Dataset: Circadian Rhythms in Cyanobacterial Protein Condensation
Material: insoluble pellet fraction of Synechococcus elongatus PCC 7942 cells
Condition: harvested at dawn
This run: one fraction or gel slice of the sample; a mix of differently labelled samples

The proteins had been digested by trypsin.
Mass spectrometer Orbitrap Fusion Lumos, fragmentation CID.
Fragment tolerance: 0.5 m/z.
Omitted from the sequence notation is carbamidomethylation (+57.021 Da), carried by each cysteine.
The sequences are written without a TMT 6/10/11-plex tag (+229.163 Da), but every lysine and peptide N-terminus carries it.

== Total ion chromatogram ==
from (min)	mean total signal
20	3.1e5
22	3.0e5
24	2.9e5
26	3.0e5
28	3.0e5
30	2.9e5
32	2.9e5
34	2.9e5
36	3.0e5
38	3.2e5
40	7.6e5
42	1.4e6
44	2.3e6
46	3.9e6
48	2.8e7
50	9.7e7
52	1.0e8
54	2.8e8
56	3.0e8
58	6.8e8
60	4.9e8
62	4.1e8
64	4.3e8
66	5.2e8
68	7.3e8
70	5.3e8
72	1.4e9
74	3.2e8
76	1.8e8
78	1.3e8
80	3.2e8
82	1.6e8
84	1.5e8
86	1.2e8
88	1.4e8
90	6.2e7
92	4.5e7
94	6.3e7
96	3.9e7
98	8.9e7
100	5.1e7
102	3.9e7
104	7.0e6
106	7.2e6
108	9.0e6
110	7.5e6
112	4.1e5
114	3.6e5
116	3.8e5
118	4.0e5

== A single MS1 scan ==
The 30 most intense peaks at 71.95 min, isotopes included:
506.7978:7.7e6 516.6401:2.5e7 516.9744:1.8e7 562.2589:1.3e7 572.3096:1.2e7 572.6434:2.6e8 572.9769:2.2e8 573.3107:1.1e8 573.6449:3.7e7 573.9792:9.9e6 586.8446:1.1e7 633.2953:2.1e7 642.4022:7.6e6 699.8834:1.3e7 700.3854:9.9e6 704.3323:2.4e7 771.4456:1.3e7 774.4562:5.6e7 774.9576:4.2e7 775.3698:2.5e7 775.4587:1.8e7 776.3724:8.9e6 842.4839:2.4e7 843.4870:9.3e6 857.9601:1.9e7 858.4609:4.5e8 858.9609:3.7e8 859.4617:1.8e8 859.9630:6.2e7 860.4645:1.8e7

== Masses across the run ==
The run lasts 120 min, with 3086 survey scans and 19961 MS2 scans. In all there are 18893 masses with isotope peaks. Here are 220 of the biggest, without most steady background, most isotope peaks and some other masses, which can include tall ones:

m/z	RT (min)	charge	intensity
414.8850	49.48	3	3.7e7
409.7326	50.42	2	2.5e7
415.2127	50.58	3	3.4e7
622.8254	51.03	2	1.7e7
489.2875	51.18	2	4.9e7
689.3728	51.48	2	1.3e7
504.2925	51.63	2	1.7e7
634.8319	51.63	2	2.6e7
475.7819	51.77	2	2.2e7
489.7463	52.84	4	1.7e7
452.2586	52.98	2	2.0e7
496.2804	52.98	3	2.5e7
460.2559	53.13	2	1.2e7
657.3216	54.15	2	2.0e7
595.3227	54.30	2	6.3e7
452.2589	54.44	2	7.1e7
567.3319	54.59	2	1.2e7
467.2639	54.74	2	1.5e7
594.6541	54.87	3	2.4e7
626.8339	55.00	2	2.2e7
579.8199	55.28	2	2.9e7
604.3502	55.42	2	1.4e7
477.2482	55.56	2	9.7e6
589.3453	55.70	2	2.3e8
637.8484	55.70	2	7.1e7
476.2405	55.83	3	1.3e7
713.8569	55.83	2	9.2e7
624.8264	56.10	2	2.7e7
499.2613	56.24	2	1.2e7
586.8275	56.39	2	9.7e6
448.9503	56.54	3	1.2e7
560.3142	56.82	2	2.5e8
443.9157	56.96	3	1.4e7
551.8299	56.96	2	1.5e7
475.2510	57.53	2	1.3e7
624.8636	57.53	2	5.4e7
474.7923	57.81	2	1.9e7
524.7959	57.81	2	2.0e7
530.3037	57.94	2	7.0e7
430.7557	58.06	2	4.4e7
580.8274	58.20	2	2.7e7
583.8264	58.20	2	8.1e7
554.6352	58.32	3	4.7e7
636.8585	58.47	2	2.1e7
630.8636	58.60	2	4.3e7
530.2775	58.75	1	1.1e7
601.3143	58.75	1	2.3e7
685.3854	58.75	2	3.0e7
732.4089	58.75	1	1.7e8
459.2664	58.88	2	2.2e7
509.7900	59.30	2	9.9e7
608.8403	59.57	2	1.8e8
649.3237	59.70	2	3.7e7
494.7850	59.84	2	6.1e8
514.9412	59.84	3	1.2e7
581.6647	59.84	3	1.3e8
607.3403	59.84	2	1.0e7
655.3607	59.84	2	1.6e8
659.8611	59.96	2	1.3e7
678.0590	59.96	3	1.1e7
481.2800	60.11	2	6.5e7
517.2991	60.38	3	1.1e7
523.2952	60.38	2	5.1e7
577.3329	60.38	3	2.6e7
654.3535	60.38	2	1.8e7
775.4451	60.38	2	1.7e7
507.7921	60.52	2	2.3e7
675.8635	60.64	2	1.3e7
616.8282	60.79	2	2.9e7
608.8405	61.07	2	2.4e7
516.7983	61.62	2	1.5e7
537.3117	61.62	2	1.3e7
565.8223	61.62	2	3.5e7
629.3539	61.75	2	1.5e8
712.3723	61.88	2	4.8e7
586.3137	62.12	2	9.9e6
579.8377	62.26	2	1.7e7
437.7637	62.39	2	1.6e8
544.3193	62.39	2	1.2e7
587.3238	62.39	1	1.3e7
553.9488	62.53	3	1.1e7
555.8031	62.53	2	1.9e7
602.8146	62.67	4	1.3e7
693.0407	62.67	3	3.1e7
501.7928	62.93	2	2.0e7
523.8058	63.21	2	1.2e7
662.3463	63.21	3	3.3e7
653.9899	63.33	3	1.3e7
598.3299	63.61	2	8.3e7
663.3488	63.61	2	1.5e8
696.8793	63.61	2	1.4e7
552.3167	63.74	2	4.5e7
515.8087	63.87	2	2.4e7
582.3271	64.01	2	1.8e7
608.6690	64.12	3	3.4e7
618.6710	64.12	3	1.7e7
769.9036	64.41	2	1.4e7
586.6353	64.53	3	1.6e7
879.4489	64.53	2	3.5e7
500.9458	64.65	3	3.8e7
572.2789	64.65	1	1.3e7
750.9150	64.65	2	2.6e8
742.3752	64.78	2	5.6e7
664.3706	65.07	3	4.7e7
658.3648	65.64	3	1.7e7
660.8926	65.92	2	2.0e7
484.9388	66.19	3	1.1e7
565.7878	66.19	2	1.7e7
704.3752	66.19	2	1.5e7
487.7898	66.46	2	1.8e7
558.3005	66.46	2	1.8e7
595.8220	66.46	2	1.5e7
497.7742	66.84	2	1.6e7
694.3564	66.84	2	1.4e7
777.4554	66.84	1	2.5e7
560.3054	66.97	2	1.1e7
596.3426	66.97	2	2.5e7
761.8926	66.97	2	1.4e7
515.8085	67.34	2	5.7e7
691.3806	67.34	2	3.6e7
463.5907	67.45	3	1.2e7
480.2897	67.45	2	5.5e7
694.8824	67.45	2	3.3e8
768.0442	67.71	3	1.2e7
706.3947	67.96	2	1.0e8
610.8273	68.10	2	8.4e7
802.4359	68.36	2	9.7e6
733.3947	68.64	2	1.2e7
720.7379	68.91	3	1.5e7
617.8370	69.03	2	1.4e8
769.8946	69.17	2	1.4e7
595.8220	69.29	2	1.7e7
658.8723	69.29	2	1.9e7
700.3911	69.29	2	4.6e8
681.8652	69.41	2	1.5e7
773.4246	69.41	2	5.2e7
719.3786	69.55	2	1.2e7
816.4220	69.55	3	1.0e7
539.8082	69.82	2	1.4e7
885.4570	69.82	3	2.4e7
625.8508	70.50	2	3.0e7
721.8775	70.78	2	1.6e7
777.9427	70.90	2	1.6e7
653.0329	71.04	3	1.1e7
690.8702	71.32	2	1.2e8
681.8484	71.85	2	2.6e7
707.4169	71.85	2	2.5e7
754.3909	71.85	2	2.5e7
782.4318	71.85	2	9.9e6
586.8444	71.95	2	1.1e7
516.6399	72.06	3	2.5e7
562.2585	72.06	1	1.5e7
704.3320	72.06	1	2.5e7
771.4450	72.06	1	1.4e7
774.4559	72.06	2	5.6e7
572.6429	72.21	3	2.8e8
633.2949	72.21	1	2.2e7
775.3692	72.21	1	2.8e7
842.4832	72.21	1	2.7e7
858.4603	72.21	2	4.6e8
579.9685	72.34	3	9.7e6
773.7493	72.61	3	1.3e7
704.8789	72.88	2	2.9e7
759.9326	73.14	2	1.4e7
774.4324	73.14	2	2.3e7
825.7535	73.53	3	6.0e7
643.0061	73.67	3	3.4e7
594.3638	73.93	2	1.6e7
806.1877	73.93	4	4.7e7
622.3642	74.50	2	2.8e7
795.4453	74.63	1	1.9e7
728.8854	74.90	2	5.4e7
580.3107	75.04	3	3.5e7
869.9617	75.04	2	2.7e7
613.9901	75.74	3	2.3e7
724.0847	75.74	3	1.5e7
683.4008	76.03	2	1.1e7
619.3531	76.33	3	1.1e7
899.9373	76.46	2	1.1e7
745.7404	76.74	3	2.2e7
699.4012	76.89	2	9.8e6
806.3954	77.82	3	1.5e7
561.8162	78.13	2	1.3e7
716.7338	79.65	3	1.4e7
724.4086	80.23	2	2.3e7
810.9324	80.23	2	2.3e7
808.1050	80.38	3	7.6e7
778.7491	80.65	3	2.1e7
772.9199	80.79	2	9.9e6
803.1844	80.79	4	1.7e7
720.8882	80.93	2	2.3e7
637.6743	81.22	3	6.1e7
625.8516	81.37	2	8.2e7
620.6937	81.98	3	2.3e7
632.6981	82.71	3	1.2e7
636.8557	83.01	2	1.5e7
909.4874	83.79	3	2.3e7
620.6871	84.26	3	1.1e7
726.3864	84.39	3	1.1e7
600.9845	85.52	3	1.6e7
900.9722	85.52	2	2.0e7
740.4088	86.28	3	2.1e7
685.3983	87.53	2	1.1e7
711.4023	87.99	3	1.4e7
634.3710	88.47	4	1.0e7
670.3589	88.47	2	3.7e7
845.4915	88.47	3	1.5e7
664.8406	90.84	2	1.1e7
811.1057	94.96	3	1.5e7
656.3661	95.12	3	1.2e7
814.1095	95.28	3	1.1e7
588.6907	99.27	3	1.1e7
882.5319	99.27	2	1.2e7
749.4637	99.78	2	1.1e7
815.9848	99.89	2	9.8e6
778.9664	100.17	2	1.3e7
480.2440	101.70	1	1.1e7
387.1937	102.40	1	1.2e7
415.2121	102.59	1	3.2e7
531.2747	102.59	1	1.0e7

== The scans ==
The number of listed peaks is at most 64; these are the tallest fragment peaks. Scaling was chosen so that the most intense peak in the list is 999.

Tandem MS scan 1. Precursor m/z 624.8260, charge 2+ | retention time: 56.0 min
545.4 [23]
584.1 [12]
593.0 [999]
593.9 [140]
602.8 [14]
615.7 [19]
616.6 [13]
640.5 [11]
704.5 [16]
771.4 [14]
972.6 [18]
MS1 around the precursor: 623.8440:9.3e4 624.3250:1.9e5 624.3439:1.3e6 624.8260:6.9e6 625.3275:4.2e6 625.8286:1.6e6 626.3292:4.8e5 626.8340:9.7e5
Explained peaks: y_4 at 545.4
Best hit: M[Oxidation]TPELQER - 90%
Source protein: Glutaredoxin (Synpcc7942_1145, Q31P44)

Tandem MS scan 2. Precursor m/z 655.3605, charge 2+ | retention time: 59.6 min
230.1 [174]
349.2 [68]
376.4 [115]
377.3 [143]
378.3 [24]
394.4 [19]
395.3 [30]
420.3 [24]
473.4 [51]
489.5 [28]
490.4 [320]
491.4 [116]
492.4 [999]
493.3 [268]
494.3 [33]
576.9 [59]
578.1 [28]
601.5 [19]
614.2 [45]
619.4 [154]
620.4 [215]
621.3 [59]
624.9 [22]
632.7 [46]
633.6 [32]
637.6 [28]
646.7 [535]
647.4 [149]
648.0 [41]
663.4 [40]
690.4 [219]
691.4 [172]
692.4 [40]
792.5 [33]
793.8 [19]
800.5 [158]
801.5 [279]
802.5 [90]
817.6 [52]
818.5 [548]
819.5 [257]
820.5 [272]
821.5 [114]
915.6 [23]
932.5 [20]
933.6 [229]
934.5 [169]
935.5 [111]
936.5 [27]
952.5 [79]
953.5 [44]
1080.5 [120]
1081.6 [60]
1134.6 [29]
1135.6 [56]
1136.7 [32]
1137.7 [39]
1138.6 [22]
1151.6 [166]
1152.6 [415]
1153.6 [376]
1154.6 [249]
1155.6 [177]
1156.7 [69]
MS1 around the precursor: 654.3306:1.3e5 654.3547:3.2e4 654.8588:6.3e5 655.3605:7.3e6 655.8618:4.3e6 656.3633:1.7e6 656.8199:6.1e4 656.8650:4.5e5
Explained peaks: a_1 at 349.2 | y_1 at 376.4 | b_1 at 377.3 | b_1 M+1 at 378.3 | y_2-NH3 at 473.4 | y_2 at 490.4 | y_2 M+1 at 491.4 | b_2 at 492.4 | b_2 M+1 at 493.3 | y_3 at 619.4 | b_3 at 620.4 | b_3 M+1 at 621.3 | parent-H2O^2 at 646.7 | a_4 at 663.4 | y_4 at 690.4 | a_5 at 792.5 | y_5-H2O at 800.5 | y_5-NH3 at 801.5 | y_5-NH3 M+1 at 802.5 | y_5 at 818.5 | y_5 M+1 at 819.5 | b_5 at 820.5 | b_5 M+1 at 821.5 | y_6-H2O at 915.6 | y_6 at 933.6 | b_6 at 934.5 | b_6 M+1 at 935.5
Best hit: FDQAENK - 99%
Source protein: Glutamine synthetase (Synpcc7942_2156, Q31L83)

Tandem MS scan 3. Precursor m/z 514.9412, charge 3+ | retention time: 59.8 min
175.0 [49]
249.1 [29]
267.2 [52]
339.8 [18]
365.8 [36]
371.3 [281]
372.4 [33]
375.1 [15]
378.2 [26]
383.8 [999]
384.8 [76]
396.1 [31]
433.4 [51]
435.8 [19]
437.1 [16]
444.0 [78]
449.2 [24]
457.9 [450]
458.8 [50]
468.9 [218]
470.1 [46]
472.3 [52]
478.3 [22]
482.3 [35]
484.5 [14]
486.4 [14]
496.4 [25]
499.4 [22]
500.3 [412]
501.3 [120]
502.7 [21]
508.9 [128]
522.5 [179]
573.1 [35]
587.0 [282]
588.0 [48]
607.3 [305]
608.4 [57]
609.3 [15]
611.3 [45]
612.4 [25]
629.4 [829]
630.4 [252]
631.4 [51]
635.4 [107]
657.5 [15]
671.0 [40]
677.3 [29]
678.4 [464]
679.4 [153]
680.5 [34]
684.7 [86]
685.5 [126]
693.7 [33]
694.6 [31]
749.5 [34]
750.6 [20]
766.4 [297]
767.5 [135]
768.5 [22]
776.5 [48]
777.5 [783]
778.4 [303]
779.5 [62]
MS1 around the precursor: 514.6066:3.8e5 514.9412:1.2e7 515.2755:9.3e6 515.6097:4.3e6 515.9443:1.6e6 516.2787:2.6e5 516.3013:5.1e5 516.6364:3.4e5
Explained peaks: y_3 at 371.3 | y_3 M+1 at 372.4 | y_6^2 at 383.8 | y_7^2 at 433.4 | b_6^2 at 457.9 | y_8^2 at 468.9 | b_2 at 478.3 | y_4-H2O at 482.3 | y_4 at 500.3 | y_4 M+1 at 501.3 | parent-H2O^3 at 508.9 | b_7^2 at 522.5 | b_8^2 at 587.0 | b_3 or y_10^2 at 607.3 | y_5 at 629.4 | y_5 M+1 at 630.4 | b_9^2 at 635.4 | b_4 at 678.4 | b_4 M+1 at 679.4 | b_10^2 at 684.7 | y_6 at 766.4 | y_6 M+1 at 767.5 | b_5 at 777.5 | b_5 M+1 at 778.4
Best hit: TFEAVHEEPVR - 99%
Source protein: DUF3086 domain-containing protein (Synpcc7942_0380, Q31RA7)

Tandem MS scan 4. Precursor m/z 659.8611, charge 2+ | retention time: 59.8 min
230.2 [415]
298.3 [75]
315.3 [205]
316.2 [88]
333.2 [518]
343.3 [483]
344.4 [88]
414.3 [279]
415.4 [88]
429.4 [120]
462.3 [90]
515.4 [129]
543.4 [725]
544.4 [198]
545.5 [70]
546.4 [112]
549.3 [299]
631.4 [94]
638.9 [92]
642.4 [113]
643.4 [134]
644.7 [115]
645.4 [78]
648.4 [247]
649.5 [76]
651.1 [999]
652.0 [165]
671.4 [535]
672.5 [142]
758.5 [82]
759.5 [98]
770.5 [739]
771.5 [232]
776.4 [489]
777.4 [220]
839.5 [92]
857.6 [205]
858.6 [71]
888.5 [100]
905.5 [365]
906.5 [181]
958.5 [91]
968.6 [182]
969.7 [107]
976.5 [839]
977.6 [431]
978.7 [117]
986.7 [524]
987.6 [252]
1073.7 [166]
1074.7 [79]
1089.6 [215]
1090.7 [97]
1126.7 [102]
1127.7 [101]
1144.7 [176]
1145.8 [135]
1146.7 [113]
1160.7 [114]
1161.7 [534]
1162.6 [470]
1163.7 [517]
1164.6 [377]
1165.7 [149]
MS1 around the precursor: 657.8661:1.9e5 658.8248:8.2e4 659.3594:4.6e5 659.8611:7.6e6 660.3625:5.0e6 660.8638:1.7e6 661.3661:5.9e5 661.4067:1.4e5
Explained peaks: a_1 or y_3-H2O at 315.3 | y_3 at 333.2 | b_1 at 343.3 | b_2 at 414.3 | b_2 M+1 at 415.4 | y_4 at 462.3 | a_3 at 515.4 | b_3 at 543.4 | b_3 M+1 at 544.4 | y_5 at 549.3 | a_4 at 643.4 | y_6 at 648.4 | y_6 M+1 at 649.5 | parent-H2O^2 at 651.1 | b_4 at 671.4 | b_4 M+1 at 672.5 | b_5 at 770.5 | b_5 M+1 at 771.5 | y_7 at 776.4 | y_7 M+1 at 777.4 | b_6-H2O at 839.5 | b_6 at 857.6 | b_6 M+1 at 858.6 | y_8 at 905.5 | y_8 M+1 at 906.5 | y_9-H2O at 958.5 | b_7-H2O at 968.6 | b_7-H2O M+1 at 969.7 | y_9 at 976.5 | y_9 M+1 at 977.6 | b_7 at 986.7 | b_7 M+1 at 987.6 | b_8 at 1073.7 | b_8 M+1 at 1074.7 | b_9-H2O at 1126.7 | b_9 at 1144.7 | b_9 M+1 at 1145.8
Best hit: LAEQVSESAR - 99%
Source protein: Modulator of DNA gyrase (Synpcc7942_1289, Q31NQ0)

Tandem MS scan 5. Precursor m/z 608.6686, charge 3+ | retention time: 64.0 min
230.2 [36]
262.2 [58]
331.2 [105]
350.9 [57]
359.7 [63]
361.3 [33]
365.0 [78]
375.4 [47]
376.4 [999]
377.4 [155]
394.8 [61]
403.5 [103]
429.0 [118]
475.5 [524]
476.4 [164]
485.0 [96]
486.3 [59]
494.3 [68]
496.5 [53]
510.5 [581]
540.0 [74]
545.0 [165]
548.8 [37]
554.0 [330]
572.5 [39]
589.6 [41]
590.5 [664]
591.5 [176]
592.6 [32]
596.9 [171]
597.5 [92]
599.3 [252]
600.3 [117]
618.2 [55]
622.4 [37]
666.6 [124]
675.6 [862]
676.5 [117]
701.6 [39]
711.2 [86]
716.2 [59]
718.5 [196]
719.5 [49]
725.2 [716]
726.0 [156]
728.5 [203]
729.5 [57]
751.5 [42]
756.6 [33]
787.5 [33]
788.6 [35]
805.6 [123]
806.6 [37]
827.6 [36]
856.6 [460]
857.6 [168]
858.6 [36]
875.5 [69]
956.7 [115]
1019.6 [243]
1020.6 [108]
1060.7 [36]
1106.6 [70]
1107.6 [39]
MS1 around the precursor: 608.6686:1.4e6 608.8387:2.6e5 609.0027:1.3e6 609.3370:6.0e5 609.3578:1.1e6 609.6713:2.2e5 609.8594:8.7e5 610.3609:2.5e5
Explained peaks: y_1 at 376.4 | y_1 M+1 at 377.4 | y_5^2 at 403.5 | b_5^2 at 429.0 | y_2 at 475.5 | y_2 M+1 at 476.4 | y_6^2 at 485.0 | b_2 at 486.3 | b_6^2 at 510.5 | b_7-H2O^2 at 545.0 | b_7^2 at 554.0 | y_3-H2O at 572.5 | y_3 at 590.5 | y_3 M+1 at 591.5 | b_3 at 599.3 | b_3 M+1 at 600.3 | b_9-H2O^2 at 666.6 | b_9^2 at 675.6 | y_4 at 718.5 | y_4 M+1 at 719.5 | b_10^2 at 725.2 | b_4 at 728.5 | b_4 M+1 at 729.5 | y_5-H2O at 787.5 | y_5 at 805.6 | y_5 M+1 at 806.6 | b_5 at 856.6 | b_5 M+1 at 857.6 | b_6 at 1019.6 | b_6 M+1 at 1020.6 | b_7 at 1106.6 | b_7 M+1 at 1107.6
Best hit: QQIEQYSQDVK - 99%
Source protein: ATP synthase subunit alpha (atpA, Q31RF1)

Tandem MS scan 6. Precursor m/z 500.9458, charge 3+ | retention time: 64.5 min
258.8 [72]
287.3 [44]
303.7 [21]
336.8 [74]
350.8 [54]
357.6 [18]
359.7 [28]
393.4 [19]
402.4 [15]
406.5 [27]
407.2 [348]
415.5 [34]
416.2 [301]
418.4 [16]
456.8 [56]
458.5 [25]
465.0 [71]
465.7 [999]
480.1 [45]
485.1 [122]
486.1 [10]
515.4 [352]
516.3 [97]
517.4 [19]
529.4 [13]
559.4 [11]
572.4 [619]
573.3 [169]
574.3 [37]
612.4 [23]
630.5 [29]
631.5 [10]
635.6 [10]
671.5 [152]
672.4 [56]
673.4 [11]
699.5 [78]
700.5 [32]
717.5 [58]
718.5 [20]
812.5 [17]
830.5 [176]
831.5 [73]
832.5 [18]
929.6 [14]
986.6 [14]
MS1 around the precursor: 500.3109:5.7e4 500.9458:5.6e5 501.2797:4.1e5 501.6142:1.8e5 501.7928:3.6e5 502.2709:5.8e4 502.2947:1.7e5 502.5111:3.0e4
Explained peaks: b_6^2 at 416.2 | b_2 at 458.5 | b_7^2 at 465.7 | b_8-H2O^2 at 485.1 | y_5 at 515.4 | y_5 M+1 at 516.3 | b_3 at 559.4 | y_6 at 572.4 | y_6 M+1 at 573.3 | b_4-H2O at 612.4 | b_4 at 630.5 | b_4 M+1 at 631.5 | y_7 at 671.5 | y_7 M+1 at 672.4 | b_5-H2O at 699.5 | b_5-H2O M+1 at 700.5 | b_5 at 717.5 | b_5 M+1 at 718.5 | b_6 at 830.5 | b_6 M+1 at 831.5 | b_7 at 929.6 | b_8 at 986.6
Best hit: EVTASLVGPDAGR - 99%
Source protein: Allophycocyanin beta chain (apcB, P06113)

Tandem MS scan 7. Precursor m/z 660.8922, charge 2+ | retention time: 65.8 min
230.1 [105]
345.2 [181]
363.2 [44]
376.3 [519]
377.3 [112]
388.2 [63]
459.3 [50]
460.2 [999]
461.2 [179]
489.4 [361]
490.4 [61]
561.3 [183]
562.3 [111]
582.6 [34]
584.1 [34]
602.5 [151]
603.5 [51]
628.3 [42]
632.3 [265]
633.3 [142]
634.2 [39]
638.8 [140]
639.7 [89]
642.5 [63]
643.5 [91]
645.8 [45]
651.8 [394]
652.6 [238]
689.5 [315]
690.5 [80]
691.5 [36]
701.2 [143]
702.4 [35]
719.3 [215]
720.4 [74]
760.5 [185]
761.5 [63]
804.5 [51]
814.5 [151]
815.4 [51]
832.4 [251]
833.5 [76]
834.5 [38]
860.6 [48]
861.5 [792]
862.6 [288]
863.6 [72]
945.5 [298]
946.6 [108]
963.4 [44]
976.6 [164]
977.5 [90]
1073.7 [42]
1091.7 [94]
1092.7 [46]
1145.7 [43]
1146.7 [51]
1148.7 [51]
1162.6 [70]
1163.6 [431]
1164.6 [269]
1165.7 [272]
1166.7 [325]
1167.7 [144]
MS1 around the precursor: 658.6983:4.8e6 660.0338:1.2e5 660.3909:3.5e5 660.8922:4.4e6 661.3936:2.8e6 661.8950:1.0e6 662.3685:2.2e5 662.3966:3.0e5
Explained peaks: b_1 at 345.2 | y_1 at 376.3 | y_1 M+1 at 377.3 | b_2 at 460.2 | b_2 M+1 at 461.2 | y_2 at 489.4 | y_2 M+1 at 490.4 | b_3 at 561.3 | y_3 at 602.5 | y_3 M+1 at 603.5 | b_4 at 632.3 | b_4 M+1 at 633.3 | parent-H2O^2 at 651.8 | y_4 at 689.5 | y_4 M+1 at 690.5 | b_5-H2O at 701.2 | b_5-H2O M+1 at 702.4 | b_5 at 719.3 | b_5 M+1 at 720.4 | y_5 at 760.5 | y_5 M+1 at 761.5 | a_6 at 804.5 | b_6-H2O at 814.5 | b_6 at 832.4 | b_6 M+1 at 833.5 | y_6 at 861.5 | y_6 M+1 at 862.6 | b_7 at 945.5 | b_7 M+1 at 946.6 | y_7 at 976.6 | y_7 M+1 at 977.5
Best hit: DDTASILK - 99%
Source protein: DUF3887 domain-containing protein (Synpcc7942_0593, Q31QP4)

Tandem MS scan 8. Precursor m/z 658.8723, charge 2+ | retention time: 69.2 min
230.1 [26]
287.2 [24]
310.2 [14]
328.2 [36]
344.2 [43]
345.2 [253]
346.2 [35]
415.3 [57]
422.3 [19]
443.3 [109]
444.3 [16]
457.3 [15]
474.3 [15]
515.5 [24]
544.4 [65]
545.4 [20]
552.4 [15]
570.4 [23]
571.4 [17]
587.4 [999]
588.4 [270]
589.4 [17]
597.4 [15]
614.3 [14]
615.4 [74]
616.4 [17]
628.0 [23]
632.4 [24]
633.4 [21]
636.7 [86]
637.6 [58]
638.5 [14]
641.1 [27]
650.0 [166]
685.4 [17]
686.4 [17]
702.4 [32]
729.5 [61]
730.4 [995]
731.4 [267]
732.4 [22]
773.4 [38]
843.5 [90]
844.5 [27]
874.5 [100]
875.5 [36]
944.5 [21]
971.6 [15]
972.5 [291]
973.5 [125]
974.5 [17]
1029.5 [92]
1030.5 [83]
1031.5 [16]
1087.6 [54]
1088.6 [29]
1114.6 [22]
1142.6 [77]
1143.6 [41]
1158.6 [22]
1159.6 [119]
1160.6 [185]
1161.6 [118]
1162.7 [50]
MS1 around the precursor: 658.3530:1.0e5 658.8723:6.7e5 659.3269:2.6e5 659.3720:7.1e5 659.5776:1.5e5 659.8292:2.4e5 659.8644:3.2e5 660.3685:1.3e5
Explained peaks: b_1 at 287.2 | y_3-NH3 at 328.2 | b_2 at 344.2 | y_3 at 345.2 | a_3 at 415.3 | b_3 at 443.3 | b_3 M+1 at 444.3 | b_4 at 544.4 | b_4 M+1 at 545.4 | y_5-NH3 at 570.4 | y_5 at 587.4 | y_5 M+1 at 588.4 | b_5 at 615.4 | b_5 M+1 at 616.4 | parent-H2O^2 at 650.0 | b_6 at 730.4 | b_6 M+1 at 731.4 | y_7 at 773.4 | b_7 at 843.5 | b_7 M+1 at 844.5 | y_8 at 874.5 | y_8 M+1 at 875.5 | a_8 at 944.5 | b_8 at 972.5 | y_9 at 973.5 | y_9 M+1 at 974.5 | b_9 at 1029.5 | y_10 at 1030.5 | y_10 M+1 at 1031.5 | a_10 at 1114.6 | b_10 at 1142.6 | b_10 M+1 at 1143.6
Best hit: GGVTADLEGLR - 99%
Source protein: Small ribosomal subunit protein bS1 (rpsA, O33698)

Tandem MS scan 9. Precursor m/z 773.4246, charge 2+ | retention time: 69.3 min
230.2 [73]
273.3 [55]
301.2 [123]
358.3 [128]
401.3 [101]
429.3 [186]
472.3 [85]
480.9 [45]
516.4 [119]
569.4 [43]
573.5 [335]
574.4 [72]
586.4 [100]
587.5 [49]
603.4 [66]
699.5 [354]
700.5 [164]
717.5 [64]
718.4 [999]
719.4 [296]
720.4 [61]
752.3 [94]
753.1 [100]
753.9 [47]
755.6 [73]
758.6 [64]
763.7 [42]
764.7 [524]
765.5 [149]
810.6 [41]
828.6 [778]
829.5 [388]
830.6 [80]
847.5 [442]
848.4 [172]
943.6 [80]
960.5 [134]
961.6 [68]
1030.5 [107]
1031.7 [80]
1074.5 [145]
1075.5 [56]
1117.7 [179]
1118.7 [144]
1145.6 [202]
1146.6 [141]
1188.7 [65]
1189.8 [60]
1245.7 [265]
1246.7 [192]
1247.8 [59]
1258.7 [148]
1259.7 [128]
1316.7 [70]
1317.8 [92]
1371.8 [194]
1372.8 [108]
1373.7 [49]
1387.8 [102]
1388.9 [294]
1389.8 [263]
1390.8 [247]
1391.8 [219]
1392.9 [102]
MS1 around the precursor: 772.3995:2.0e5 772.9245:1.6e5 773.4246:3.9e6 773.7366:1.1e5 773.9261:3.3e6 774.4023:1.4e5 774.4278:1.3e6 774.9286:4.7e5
Explained peaks: a_1 at 273.3 | b_1 at 301.2 | b_2 at 358.3 | y_3 or a_3 at 401.3 | b_3 at 429.3 | y_4 or y_8^2 at 472.3 | b_4 at 516.4 | y_5-NH3 at 569.4 | y_5 at 586.4 | y_5 M+1 at 587.5 | b_5 at 603.4 | y_6 at 699.5 | y_6 M+1 at 700.5 | b_6 at 718.4 | b_6 M+1 at 719.4 | parent-H2O^2 at 764.7 | y_7-H2O at 810.6 | y_7 at 828.6 | y_7 M+1 at 829.5 | b_7 at 847.5 | b_7 M+1 at 848.4 | y_8 at 943.6 | b_8 at 960.5 | b_8 M+1 at 961.6 | y_9 at 1030.5 | y_9 M+1 at 1031.7 | b_9 at 1074.5 | b_9 M+1 at 1075.5 | y_10 at 1117.7 | y_10 M+1 at 1118.7 | b_10 at 1145.6 | b_10 M+1 at 1146.6 | y_11 at 1188.7 | y_11 M+1 at 1189.8 | y_12 at 1245.7 | y_12 M+1 at 1246.7 | b_11 at 1258.7 | b_11 M+1 at 1259.7 | b_12 at 1371.8 | b_12 M+1 at 1372.8
Best hit: AGASSDEINAIIR - 99%
Source protein: Phycobilisome rod linker polypeptide (Synpcc7942_1049, Q31PE0)

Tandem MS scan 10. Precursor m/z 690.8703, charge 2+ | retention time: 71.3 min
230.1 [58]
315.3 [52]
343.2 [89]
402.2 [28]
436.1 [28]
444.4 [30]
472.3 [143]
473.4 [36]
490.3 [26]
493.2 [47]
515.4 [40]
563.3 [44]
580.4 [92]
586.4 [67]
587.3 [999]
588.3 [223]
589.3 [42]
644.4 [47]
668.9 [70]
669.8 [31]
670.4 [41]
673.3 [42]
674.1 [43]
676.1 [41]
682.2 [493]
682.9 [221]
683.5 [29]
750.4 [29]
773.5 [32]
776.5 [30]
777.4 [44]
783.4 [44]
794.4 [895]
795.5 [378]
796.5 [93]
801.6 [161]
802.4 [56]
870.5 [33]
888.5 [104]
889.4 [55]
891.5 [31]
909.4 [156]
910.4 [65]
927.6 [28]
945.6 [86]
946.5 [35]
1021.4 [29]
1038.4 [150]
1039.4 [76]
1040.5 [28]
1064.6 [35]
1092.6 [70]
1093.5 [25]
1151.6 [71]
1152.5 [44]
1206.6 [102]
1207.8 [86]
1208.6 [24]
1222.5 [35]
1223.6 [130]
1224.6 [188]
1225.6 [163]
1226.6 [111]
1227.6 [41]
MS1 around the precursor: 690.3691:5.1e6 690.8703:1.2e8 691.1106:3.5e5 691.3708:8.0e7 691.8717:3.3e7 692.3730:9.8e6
Explained peaks: a_1 at 315.3 | b_1 at 343.2 | y_3 at 436.1 | a_2 at 444.4 | b_2 at 472.3 | b_2 M+1 at 473.4 | y_4 at 493.2 | y_5-NH3 at 563.3 | y_5 at 580.4 | b_3 at 587.3 | b_3 M+1 at 588.3 | b_4-H2O at 670.4 | parent-H2O^2 at 682.2 | y_7-NH3 at 777.4 | b_5-H2O at 783.4 | y_7 at 794.4 | y_7 M+1 at 795.5 | b_5 at 801.6 | b_5 M+1 at 802.4 | b_6-H2O at 870.5 | b_6 at 888.5 | b_6 M+1 at 889.4 | y_8-H2O at 891.5 | y_8 at 909.4 | y_8 M+1 at 910.4 | b_7-H2O at 927.6 | b_7 at 945.6 | b_7 M+1 at 946.5 | y_9-NH3 at 1021.4 | y_9 at 1038.4 | y_9 M+1 at 1039.4 | a_8 at 1064.6 | b_8 at 1092.6 | b_8 M+1 at 1093.5 | b_9 at 1206.6 | b_9 M+1 at 1207.8
Best hit: LEDTISGFNR - 99%
Source protein: ATP synthase subunit beta (atpD, Q31KS4)

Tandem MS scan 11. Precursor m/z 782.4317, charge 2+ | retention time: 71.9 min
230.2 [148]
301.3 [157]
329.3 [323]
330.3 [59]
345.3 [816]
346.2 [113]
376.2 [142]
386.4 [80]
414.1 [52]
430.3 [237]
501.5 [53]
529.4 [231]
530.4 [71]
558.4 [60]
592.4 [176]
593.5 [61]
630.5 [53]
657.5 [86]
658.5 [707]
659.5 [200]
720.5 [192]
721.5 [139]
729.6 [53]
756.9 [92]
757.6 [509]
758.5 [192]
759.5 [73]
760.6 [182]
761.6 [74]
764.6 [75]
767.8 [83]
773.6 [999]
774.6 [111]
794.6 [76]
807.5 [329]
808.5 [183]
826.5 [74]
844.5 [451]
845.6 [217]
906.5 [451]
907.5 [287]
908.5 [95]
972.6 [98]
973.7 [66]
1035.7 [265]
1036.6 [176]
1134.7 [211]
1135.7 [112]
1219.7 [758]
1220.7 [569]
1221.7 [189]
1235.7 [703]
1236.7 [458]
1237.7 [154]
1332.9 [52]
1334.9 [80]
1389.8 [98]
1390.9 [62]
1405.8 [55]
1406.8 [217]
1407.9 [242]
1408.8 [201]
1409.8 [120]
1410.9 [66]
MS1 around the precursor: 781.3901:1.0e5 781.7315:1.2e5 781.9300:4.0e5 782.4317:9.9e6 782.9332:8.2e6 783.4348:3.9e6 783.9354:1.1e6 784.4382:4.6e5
Explained peaks: a_1 at 301.3 | b_1 at 329.3 | y_3 at 345.3 | b_2 at 430.3 | a_3 at 501.5 | b_3 at 529.4 | b_3 M+1 at 530.4 | a_4 at 630.5 | b_4 at 658.5 | b_4 M+1 at 659.5 | y_6 at 720.5 | a_5 at 729.6 | b_5 at 757.6 | b_5 M+1 at 758.5 | parent-H2O^2 at 773.6 | y_7 at 807.5 | y_7 M+1 at 808.5 | b_6-H2O at 826.5 | b_6 at 844.5 | b_6 M+1 at 845.6 | y_8 at 906.5 | y_8 M+1 at 907.5 | y_9 at 1035.7 | y_9 M+1 at 1036.6 | y_10 at 1134.7 | y_10 M+1 at 1135.7 | b_9 at 1219.7 | b_9 M+1 at 1220.7 | y_11 at 1235.7 | y_11 M+1 at 1236.7 | b_10 at 1332.9 | b_11 at 1389.8 | b_11 M+1 at 1390.9
Best hit: VTVEVSPYDLGR - 99%
Source protein: Translation initiation factor IF-1 (SEB0016, Q935Y0)

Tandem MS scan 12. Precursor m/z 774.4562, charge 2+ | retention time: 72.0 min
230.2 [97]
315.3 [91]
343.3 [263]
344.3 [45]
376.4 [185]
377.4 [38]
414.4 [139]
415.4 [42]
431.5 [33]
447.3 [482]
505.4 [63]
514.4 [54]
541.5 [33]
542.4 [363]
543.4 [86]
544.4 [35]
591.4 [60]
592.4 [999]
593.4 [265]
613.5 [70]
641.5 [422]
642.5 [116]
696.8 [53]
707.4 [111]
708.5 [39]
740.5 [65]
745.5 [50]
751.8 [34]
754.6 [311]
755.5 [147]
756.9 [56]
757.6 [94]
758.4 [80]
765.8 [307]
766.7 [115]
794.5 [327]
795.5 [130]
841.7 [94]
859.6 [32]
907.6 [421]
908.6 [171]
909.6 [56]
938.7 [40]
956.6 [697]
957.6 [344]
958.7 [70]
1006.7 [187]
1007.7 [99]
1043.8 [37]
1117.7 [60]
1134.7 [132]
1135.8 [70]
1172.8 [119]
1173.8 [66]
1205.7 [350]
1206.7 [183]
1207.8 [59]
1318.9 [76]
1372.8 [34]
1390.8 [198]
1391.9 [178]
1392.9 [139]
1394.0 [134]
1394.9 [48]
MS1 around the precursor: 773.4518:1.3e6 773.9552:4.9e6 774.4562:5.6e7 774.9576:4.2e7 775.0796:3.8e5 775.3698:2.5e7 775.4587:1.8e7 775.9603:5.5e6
Explained peaks: a_1 at 315.3 | b_1 at 343.3 | y_1 at 376.4 | y_1 M+1 at 377.4 | b_2 at 414.4 | b_2 M+1 at 415.4 | y_2 at 505.4 | a_3 at 514.4 | b_3 at 542.4 | b_3 M+1 at 543.4 | y_3 at 592.4 | y_3 M+1 at 593.4 | a_4 at 613.5 | b_4 at 641.5 | b_4 M+1 at 642.5 | y_4 at 707.4 | y_4 M+1 at 708.5 | b_5 at 754.6 | b_5 M+1 at 755.5 | parent-H2O^2 at 765.8 | y_5 at 794.5 | y_5 M+1 at 795.5 | b_6 at 841.7 | y_6 at 907.6 | y_6 M+1 at 908.6 | b_7-H2O at 938.7 | b_7 at 956.6 | b_7 M+1 at 957.6 | y_7 at 1006.7 | y_7 M+1 at 1007.7 | b_8 at 1043.8 | y_8-NH3 at 1117.7 | y_8 at 1134.7 | y_8 M+1 at 1135.8 | b_9 at 1172.8 | b_9 M+1 at 1173.8 | y_9 at 1205.7 | y_9 M+1 at 1206.7
Best hit: IAQVLSDSEK - 99%
Source protein: Allophycocyanin alpha-B chain (syc1273_d, P11390)

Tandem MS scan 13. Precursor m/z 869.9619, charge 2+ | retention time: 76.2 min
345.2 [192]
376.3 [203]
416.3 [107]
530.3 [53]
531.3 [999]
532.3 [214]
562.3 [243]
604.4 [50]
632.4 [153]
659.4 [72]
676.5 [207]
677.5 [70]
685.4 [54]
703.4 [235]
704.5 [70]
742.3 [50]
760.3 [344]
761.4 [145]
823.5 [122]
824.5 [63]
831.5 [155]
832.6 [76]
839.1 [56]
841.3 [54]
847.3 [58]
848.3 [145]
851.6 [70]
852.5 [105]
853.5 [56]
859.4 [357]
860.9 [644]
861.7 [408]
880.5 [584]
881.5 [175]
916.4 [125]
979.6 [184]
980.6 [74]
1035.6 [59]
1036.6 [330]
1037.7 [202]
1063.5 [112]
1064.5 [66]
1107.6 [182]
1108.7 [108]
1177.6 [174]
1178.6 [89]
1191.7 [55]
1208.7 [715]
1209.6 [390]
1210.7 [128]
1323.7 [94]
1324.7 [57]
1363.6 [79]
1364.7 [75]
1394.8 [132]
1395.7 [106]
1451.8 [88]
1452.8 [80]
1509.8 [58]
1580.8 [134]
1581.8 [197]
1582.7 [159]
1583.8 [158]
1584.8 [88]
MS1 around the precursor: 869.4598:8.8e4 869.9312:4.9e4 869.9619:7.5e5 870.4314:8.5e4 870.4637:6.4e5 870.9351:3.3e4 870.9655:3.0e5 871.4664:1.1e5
Explained peaks: b_1 at 345.2 | y_1 at 376.3 | b_2 at 416.3 | b_3 at 531.3 | b_3 M+1 at 532.3 | y_2 at 562.3 | a_4 at 604.4 | b_4 at 632.4 | y_3-NH3 at 659.4 | y_3 at 676.5 | y_3 M+1 at 677.5 | b_5-H2O at 685.4 | b_5 at 703.4 | b_5 M+1 at 704.5 | b_6-H2O at 742.3 | b_6 at 760.3 | b_6 M+1 at 761.4 | y_4 at 823.5 | y_4 M+1 at 824.5 | a_7 at 831.5 | b_7-H2O at 841.3 | b_7 at 859.4 | parent-H2O^2 at 860.9 | y_5 at 880.5 | y_5 M+1 at 881.5 | b_8 at 916.4 | y_6 at 979.6 | y_6 M+1 at 980.6 | a_9 at 1035.6 | y_7 at 1036.6 | y_7 M+1 at 1037.7 | b_9 at 1063.5 | b_9 M+1 at 1064.5 | y_8 at 1107.6 | y_8 M+1 at 1108.7 | b_10 at 1177.6 | b_10 M+1 at 1178.6 | y_9-NH3 at 1191.7 | y_9 at 1208.7 | y_9 M+1 at 1209.6 | y_10 at 1323.7 | y_10 M+1 at 1324.7 | b_11 at 1363.6 | b_11 M+1 at 1364.7 | y_11 at 1394.8 | y_11 M+1 at 1395.7
Best hit: DADTAGVGFNWK - 99%
Source protein: Probable porin (Synpcc7942_1464, Q31N75)

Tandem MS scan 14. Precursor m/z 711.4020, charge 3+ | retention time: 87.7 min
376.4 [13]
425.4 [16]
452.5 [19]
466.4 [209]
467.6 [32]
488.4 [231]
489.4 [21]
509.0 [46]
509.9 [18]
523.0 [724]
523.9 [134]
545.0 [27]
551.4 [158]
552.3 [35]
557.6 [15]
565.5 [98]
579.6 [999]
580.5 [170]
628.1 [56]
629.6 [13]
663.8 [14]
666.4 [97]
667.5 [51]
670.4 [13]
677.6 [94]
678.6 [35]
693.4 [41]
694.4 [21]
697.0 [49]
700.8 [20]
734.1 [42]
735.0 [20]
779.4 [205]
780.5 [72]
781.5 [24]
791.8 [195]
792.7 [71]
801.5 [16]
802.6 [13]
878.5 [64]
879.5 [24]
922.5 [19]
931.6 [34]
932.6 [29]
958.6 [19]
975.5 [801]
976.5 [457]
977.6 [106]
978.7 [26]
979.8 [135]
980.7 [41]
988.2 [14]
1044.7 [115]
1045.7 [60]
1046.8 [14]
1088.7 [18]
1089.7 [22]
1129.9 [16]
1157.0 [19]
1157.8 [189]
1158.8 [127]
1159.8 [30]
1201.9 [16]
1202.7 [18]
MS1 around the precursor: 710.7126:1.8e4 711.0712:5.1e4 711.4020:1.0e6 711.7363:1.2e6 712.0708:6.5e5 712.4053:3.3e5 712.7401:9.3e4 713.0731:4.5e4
Explained peaks: b_6^2 at 466.4 | y_8^2 at 488.4 | b_7^2 at 523.0 | y_9^2 at 545.0 | y_4 at 551.4 | y_4 M+1 at 552.3 | b_8^2 at 579.6 | b_9^2 at 628.1 | b_10^2 at 677.6 | b_11^2 at 734.1 | y_6 at 779.4 | y_6 M+1 at 780.5 | b_12^2 at 791.8 | y_7 at 878.5 | y_7 M+1 at 879.5 | b_6 at 931.6 | y_8 at 975.5 | y_8 M+1 at 976.5 | b_15^2 at 979.8 | b_7 at 1044.7 | b_7 M+1 at 1045.7 | b_8 at 1157.8 | b_8 M+1 at 1158.8
Best hit: RTTITELLPVIDNFDR - 99%
Source protein: Protein GrpE (grpE, Q59984)

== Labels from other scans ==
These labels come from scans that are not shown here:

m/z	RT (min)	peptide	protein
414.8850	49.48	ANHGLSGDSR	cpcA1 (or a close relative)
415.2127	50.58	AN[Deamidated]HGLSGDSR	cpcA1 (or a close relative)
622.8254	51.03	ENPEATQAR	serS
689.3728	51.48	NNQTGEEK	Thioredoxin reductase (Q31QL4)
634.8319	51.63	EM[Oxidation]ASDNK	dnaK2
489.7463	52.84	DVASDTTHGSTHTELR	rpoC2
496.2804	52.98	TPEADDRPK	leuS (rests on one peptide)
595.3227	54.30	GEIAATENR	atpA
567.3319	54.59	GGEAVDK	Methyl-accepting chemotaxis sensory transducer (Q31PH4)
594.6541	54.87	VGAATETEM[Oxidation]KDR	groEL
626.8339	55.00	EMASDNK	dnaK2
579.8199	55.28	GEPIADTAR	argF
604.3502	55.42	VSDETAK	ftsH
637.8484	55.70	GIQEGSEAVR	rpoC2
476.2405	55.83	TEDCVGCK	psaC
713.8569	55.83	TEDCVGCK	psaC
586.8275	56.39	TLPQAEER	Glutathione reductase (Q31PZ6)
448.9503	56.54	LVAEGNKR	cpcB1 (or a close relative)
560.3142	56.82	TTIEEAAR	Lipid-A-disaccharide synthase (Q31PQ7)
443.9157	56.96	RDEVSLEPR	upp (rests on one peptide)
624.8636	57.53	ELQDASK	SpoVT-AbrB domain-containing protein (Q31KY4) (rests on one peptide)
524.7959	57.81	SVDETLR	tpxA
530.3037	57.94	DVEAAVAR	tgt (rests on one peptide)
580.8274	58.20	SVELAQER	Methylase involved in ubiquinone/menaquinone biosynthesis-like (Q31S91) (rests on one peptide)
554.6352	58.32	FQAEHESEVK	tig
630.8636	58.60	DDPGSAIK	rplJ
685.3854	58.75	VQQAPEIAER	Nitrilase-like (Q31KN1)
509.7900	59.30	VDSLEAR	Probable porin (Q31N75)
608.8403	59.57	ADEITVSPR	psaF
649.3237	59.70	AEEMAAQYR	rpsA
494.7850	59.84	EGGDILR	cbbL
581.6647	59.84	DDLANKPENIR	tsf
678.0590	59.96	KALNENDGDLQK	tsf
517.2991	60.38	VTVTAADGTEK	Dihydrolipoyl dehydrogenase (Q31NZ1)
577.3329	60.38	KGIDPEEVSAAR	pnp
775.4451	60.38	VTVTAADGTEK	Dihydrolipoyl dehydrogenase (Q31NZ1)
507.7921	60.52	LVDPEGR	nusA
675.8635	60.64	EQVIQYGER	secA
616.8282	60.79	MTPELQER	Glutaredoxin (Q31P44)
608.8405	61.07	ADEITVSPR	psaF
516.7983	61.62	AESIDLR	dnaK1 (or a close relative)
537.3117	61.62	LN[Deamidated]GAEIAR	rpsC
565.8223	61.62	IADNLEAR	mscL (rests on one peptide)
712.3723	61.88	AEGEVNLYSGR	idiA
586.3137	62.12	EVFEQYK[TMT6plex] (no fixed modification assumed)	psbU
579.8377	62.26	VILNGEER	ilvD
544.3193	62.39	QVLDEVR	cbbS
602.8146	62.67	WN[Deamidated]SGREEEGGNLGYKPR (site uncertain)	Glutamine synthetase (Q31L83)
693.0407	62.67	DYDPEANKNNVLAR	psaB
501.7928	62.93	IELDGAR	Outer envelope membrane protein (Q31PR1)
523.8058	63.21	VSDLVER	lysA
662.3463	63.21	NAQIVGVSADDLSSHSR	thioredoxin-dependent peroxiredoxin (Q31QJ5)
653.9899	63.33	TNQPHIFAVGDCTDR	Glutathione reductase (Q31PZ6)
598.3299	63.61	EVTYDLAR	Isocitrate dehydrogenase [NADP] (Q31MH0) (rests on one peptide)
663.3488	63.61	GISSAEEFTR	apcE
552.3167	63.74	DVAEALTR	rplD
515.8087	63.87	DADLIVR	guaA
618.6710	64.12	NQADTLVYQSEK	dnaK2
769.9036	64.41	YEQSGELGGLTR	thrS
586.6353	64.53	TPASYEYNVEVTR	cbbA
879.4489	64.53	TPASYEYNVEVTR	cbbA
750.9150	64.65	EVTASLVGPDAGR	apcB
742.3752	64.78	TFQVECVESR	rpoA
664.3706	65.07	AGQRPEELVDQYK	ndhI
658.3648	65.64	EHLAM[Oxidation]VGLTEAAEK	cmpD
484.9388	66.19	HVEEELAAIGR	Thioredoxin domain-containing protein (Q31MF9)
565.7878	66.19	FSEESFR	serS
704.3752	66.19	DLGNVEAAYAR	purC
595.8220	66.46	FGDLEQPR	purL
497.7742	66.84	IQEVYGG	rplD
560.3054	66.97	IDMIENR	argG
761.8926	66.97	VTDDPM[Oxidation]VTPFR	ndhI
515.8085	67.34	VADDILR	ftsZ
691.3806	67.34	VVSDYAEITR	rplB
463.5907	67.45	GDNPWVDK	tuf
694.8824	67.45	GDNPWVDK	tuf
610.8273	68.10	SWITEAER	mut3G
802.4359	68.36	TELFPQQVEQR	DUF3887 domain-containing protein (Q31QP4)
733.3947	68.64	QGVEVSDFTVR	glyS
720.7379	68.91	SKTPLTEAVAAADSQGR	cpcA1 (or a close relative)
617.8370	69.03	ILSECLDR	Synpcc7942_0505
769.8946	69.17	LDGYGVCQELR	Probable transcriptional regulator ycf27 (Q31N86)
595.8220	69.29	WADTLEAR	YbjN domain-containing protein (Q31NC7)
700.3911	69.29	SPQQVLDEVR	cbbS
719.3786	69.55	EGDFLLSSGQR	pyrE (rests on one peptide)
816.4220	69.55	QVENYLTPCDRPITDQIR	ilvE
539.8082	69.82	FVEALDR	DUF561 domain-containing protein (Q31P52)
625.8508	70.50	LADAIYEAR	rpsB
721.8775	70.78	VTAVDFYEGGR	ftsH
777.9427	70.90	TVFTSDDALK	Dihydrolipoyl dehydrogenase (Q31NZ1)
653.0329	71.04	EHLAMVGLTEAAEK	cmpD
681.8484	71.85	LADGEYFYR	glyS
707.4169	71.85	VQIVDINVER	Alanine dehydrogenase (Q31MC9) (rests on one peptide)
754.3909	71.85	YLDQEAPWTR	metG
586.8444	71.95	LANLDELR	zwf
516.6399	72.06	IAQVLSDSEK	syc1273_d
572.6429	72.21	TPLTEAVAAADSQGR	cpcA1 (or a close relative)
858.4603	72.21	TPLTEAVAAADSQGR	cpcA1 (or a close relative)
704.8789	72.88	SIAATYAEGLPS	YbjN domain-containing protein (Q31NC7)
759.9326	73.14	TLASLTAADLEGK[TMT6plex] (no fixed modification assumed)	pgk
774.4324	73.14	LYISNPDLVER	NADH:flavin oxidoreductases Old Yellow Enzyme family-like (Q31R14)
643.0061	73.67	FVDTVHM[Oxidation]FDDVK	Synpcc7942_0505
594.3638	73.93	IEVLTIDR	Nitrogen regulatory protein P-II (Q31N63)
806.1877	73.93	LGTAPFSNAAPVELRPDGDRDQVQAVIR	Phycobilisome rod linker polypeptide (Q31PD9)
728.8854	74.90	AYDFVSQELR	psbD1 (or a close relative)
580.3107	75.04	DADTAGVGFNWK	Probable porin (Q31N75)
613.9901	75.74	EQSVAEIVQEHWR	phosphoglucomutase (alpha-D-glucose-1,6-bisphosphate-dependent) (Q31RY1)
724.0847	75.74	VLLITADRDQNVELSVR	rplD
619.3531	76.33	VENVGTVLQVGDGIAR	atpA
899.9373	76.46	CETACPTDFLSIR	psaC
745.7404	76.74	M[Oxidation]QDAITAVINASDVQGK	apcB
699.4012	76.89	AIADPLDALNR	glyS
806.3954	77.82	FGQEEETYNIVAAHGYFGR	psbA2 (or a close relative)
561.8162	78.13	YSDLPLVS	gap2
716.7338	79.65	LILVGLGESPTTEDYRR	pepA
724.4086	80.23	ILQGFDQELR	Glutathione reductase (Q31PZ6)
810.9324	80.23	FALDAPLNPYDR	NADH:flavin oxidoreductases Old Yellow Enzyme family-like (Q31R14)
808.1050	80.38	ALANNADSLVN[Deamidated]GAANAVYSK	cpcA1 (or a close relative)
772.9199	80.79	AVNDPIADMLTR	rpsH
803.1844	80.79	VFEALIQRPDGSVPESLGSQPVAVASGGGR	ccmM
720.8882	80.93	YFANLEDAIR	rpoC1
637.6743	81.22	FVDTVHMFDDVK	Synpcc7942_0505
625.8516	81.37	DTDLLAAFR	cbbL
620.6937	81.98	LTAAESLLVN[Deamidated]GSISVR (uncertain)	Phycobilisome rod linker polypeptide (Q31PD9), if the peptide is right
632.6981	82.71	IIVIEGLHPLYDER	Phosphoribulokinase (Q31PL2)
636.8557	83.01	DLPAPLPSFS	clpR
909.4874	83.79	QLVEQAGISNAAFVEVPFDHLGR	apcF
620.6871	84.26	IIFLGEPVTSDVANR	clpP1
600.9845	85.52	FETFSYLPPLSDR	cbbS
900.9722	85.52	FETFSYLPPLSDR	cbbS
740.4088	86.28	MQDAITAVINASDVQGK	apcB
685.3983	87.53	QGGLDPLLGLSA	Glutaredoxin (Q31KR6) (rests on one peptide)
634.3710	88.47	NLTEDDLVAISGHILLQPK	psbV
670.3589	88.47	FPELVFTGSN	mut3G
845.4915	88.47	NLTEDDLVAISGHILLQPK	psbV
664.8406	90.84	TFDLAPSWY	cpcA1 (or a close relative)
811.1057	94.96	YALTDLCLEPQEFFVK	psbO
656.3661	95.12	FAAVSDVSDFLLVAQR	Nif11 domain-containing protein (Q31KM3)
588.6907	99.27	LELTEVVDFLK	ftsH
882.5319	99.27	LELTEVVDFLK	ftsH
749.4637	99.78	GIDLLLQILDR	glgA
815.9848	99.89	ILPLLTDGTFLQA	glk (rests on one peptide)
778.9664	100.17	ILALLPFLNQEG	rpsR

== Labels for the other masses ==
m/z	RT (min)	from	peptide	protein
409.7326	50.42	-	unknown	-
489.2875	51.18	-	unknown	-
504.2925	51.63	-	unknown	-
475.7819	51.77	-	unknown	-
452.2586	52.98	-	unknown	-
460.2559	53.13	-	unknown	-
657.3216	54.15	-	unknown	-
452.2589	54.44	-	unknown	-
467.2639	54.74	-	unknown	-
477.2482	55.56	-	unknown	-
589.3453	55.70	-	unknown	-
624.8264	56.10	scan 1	M[Oxidation]TPELQER	Glutaredoxin (Q31P44)
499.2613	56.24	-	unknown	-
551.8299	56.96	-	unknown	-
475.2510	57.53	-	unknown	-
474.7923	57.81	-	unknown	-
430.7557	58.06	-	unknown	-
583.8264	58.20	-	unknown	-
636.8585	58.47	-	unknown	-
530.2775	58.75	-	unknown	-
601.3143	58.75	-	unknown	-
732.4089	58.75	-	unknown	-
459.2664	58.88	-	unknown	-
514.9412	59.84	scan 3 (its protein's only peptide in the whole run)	TFEAVHEEPVR	DUF3086 domain-containing protein (Q31RA7) (rests on one peptide)
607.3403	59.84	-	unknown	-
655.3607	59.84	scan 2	FDQAENK	Glutamine synthetase (Q31L83)
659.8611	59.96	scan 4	LAEQVSESAR	Modulator of DNA gyrase (Q31NQ0)
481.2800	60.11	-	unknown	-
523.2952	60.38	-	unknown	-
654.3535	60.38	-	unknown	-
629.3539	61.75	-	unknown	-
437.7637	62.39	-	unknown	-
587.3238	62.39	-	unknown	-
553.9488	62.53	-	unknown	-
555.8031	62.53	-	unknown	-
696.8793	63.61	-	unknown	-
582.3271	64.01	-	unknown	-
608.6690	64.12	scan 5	QQIEQYSQDVK	atpA
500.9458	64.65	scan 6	EVTASLVGPDAGR	apcB
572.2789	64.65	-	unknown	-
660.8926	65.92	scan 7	DDTASILK	DUF3887 domain-containing protein (Q31QP4)
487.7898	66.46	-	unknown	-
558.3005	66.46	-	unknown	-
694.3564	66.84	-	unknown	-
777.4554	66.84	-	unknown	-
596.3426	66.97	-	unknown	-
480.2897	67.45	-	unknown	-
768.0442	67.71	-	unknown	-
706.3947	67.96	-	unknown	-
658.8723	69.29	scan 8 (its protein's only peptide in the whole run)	GGVTADLEGLR	rpsA (rests on one peptide)
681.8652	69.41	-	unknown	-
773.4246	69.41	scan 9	AGASSDEINAIIR	Phycobilisome rod linker polypeptide (Q31PE0)
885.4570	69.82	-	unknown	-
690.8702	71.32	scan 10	LEDTISGFNR	atpD
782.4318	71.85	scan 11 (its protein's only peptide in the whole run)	VTVEVSPYDLGR	Translation initiation factor IF-1 (Q935Y0) (rests on one peptide)
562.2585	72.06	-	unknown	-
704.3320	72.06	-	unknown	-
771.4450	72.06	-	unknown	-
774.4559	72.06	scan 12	IAQVLSDSEK	syc1273_d
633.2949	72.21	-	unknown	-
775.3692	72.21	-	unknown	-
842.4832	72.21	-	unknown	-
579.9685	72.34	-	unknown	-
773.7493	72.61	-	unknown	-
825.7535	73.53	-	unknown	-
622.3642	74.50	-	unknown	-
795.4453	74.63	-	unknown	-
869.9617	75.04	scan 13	DADTAGVGFNWK	Probable porin (Q31N75)
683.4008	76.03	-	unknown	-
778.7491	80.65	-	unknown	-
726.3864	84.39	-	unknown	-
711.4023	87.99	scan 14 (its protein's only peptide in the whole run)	RTTITELLPVIDNFDR	grpE (rests on one peptide)
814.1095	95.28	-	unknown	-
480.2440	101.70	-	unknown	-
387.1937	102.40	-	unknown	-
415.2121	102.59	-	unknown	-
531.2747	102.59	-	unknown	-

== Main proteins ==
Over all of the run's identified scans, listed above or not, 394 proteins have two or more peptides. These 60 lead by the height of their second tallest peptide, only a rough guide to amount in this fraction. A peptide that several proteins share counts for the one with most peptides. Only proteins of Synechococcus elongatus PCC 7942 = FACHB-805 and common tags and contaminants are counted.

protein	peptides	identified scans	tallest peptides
Ribulose bisphosphate carboxylase large chain (cbbL, Q31NB3)	19	167	6.1e8 8.2e7 6.4e6
C-phycocyanin alpha subunit (cpcA1, P13530)	14	186	4.6e8 7.6e7 6.0e7
ATP synthase subunit alpha (atpA, Q31RF1)	10	41	7.0e7 6.3e7 3.4e7
D-fructose 1,6-bisphosphatase class 2/sedoheptulose 1,7-bisphosphatase (Synpcc7942_0505, Q31QY2)	11	75	1.4e8 6.1e7 3.6e6
Probable small ribosomal subunit protein cS23 (mut3G, O05161)	6	34	8.4e7 3.7e7 1.3e6
Probable porin (Synpcc7942_1464, Q31N75)	8	45	9.9e7 3.5e7 8.0e6
Phycobilisome rod linker polypeptide (Synpcc7942_1050, Q31PD9)	10	63	4.7e7 2.3e7 5.9e6
NADH:flavin oxidoreductases Old Yellow Enzyme family-like (Synpcc7942_0473, Q31R14)	2	14	2.3e7 2.3e7
Allophycocyanin beta chain (apcB, P06113)	11	98	2.6e8 2.2e7 6.3e6
Ribulose bisphosphate carboxylase small subunit (cbbS, Q31NB2)	8	91	4.6e8 2.0e7 1.2e7
Chaperone protein dnaK2 (dnaK2, P50021)	7	36	2.6e7 1.7e7 3.4e6
YbjN domain-containing protein (Synpcc7942_1412, Q31NC7)	6	35	2.9e7 1.7e7 6.7e6
DNA-directed RNA polymerase subunit beta' (rpoC2, Q31N15)	8	28	7.1e7 1.7e7 9.5e6
Serine--tRNA ligase (serS, Q8GMR7)	3	8	1.7e7 1.7e7 0
Large ribosomal subunit protein uL4 (rplD, Q31L08)	5	26	4.5e7 1.6e7 1.5e7
Dihydrolipoyl dehydrogenase (Synpcc7942_1198, Q31NZ1)	4	17	1.7e7 1.6e7 6.2e5
NAD(P)H-quinone oxidoreductase subunit I (ndhI, Q31NJ5)	3	14	4.7e7 1.4e7 5.7e5
Glutamine synthetase (Synpcc7942_2156, Q31L83)	10	44	1.6e8 1.3e7 4.1e6
Glutathione reductase (Synpcc7942_0842, Q31PZ6)	6	16	2.3e7 1.3e7 9.7e6
Glycine--tRNA ligase beta subunit (glyS, Q31SB9)	7	32	2.6e7 1.2e7 9.8e6
Phosphoribulokinase (Synpcc7942_0977, Q31PL2)	5	32	1.5e8 1.2e7 1.5e6
Elongation factor Ts (tsf, Q31K58)	8	28	1.3e8 1.1e7 2.5e6
Photosystem I iron-sulfur center (psaC, Q31QV2)	3	17	9.2e7 1.1e7 3.0e5
Photosystem II extrinsic protein V (psbV, Q31LM9)	3	43	1.5e7 1.0e7 5.7e5
Transcription termination/antitermination protein NusA (nusA, Q31LL7)	3	13	2.3e7 1.0e7 5.3e4
DUF3887 domain-containing protein (Synpcc7942_0593, Q31QP4)	4	22	2.0e7 9.7e6 5.8e6
Outer envelope membrane protein (Synpcc7942_0928, Q31PR1)	4	11	2.0e7 9.5e6 5.7e6
C-phycocyanin beta subunit (cpcB1, P06539)	15	47	1.2e7 9.4e6 4.1e6
DNA-directed RNA polymerase subunit beta (rpoB, Q31N17)	9	26	1.5e7 9.3e6 8.1e6
Iron deficiency-induced protein A (idiA, Q31L64)	7	28	4.8e7 8.7e6 4.9e6
Elongation factor Tu (tuf, P33171)	14	171	3.3e8 8.3e6 6.7e6
Glutaredoxin (Synpcc7942_1145, Q31P44)	3	13	2.9e7 8.1e6 1.8e6
GMP synthase [glutamine-hydrolyzing] (guaA, Q5N2F8)	4	27	2.4e7 7.2e6 3.3e6
glutamate synthase (ferredoxin) (Synpcc7942_0890, Q31PU9)	5	19	7.6e6 6.8e6 2.6e6
NAD(P)H-quinone oxidoreductase subunit H (ndhH, Q31ME6)	4	15	7.8e6 6.6e6 2.7e5
LL-diaminopimelate aminotransferase (dapL, Q31PY6)	3	9	8.9e6 6.6e6 6.1e5
Branched-chain-amino-acid aminotransferase (ilvE, Q31PG0)	5	15	1.0e7 6.5e6 4.7e5
Methyl-accepting chemotaxis sensory transducer (Synpcc7942_1015, Q31PH4)	3	16	1.2e7 6.2e6 1.5e6
Small ribosomal subunit protein bS1 (rpsA, P46228)	4	20	3.7e7 6.1e6 1.6e6
Modulator of DNA gyrase (Synpcc7942_1289, Q31NQ0)	3	14	1.3e7 6.1e6 2.6e5
ATPase (Synpcc7942_0260, Q31RM7)	11	36	6.9e6 5.6e6 4.5e6
Threonine--tRNA ligase (thrS, Q31JY3)	3	18	1.4e7 5.6e6 5.0e6
Allophycocyanin alpha chain (apcA, P06112)	6	23	1.3e7 5.5e6 2.6e6
Probable cytosol aminopeptidase (pepA, O06865)	3	12	1.4e7 5.5e6 1.0e6
Chaperone protein ClpB 1 (clpB1, P53533)	10	32	8.8e6 5.1e6 3.9e6
Carboxysome shell protein CcmK2 (ccmK2, Q03511)	6	17	6.1e6 5.1e6 4.2e6
Isoleucine--tRNA ligase (ileS, Q5N1G1)	4	15	6.4e6 4.9e6 1.9e6
ATP-dependent zinc metalloprotease FtsH (ftsH, Q31PP7)	4	10	1.6e7 4.7e6 4.5e6
Methyl-accepting chemotaxis sensory transducer with phytochrome sensor (Synpcc7942_0858, Q31PY1)	7	20	5.9e6 4.6e6 3.4e6
Probable transcriptional regulator ycf27 (Synpcc7942_1453, Q31N86)	4	15	1.4e7 4.6e6 4.5e6
Phosphoglycerate kinase (pgk, Q31P73)	8	20	1.4e7 4.5e6 1.5e6
Pentapeptide repeat (Synpcc7942_0313, Q31RH4)	2	14	4.4e6 4.3e6
ATPase (Synpcc7942_2071, Q31LG8)	5	13	8.6e6 4.2e6 2.3e6
Cell division protein FtsZ (ftsZ, O85785)	2	8	5.7e7 4.2e6
Malonyl CoA-acyl carrier protein transacylase (Synpcc7942_1456, Q31N83)	2	13	8.3e6 3.9e6
Uncharacterized protein (Synpcc7942_1281, Q31NQ8)	2	6	5.5e6 3.9e6
Allophycocyanin, beta subunit (apcF, O50209)	3	60	2.3e7 3.8e6 1.1e5
Circadian clock oscillator protein KaiC (kaiC, Q79PF4)	4	12	5.3e6 3.7e6 1.8e5
Nitrogen regulatory protein P-II (glnB, P0A3F4)	5	24	7.6e6 3.6e6 2.3e6
ATP-dependent zinc metalloprotease FtsH (ftsH, Q31RJ0)	2	6	1.2e7 3.6e6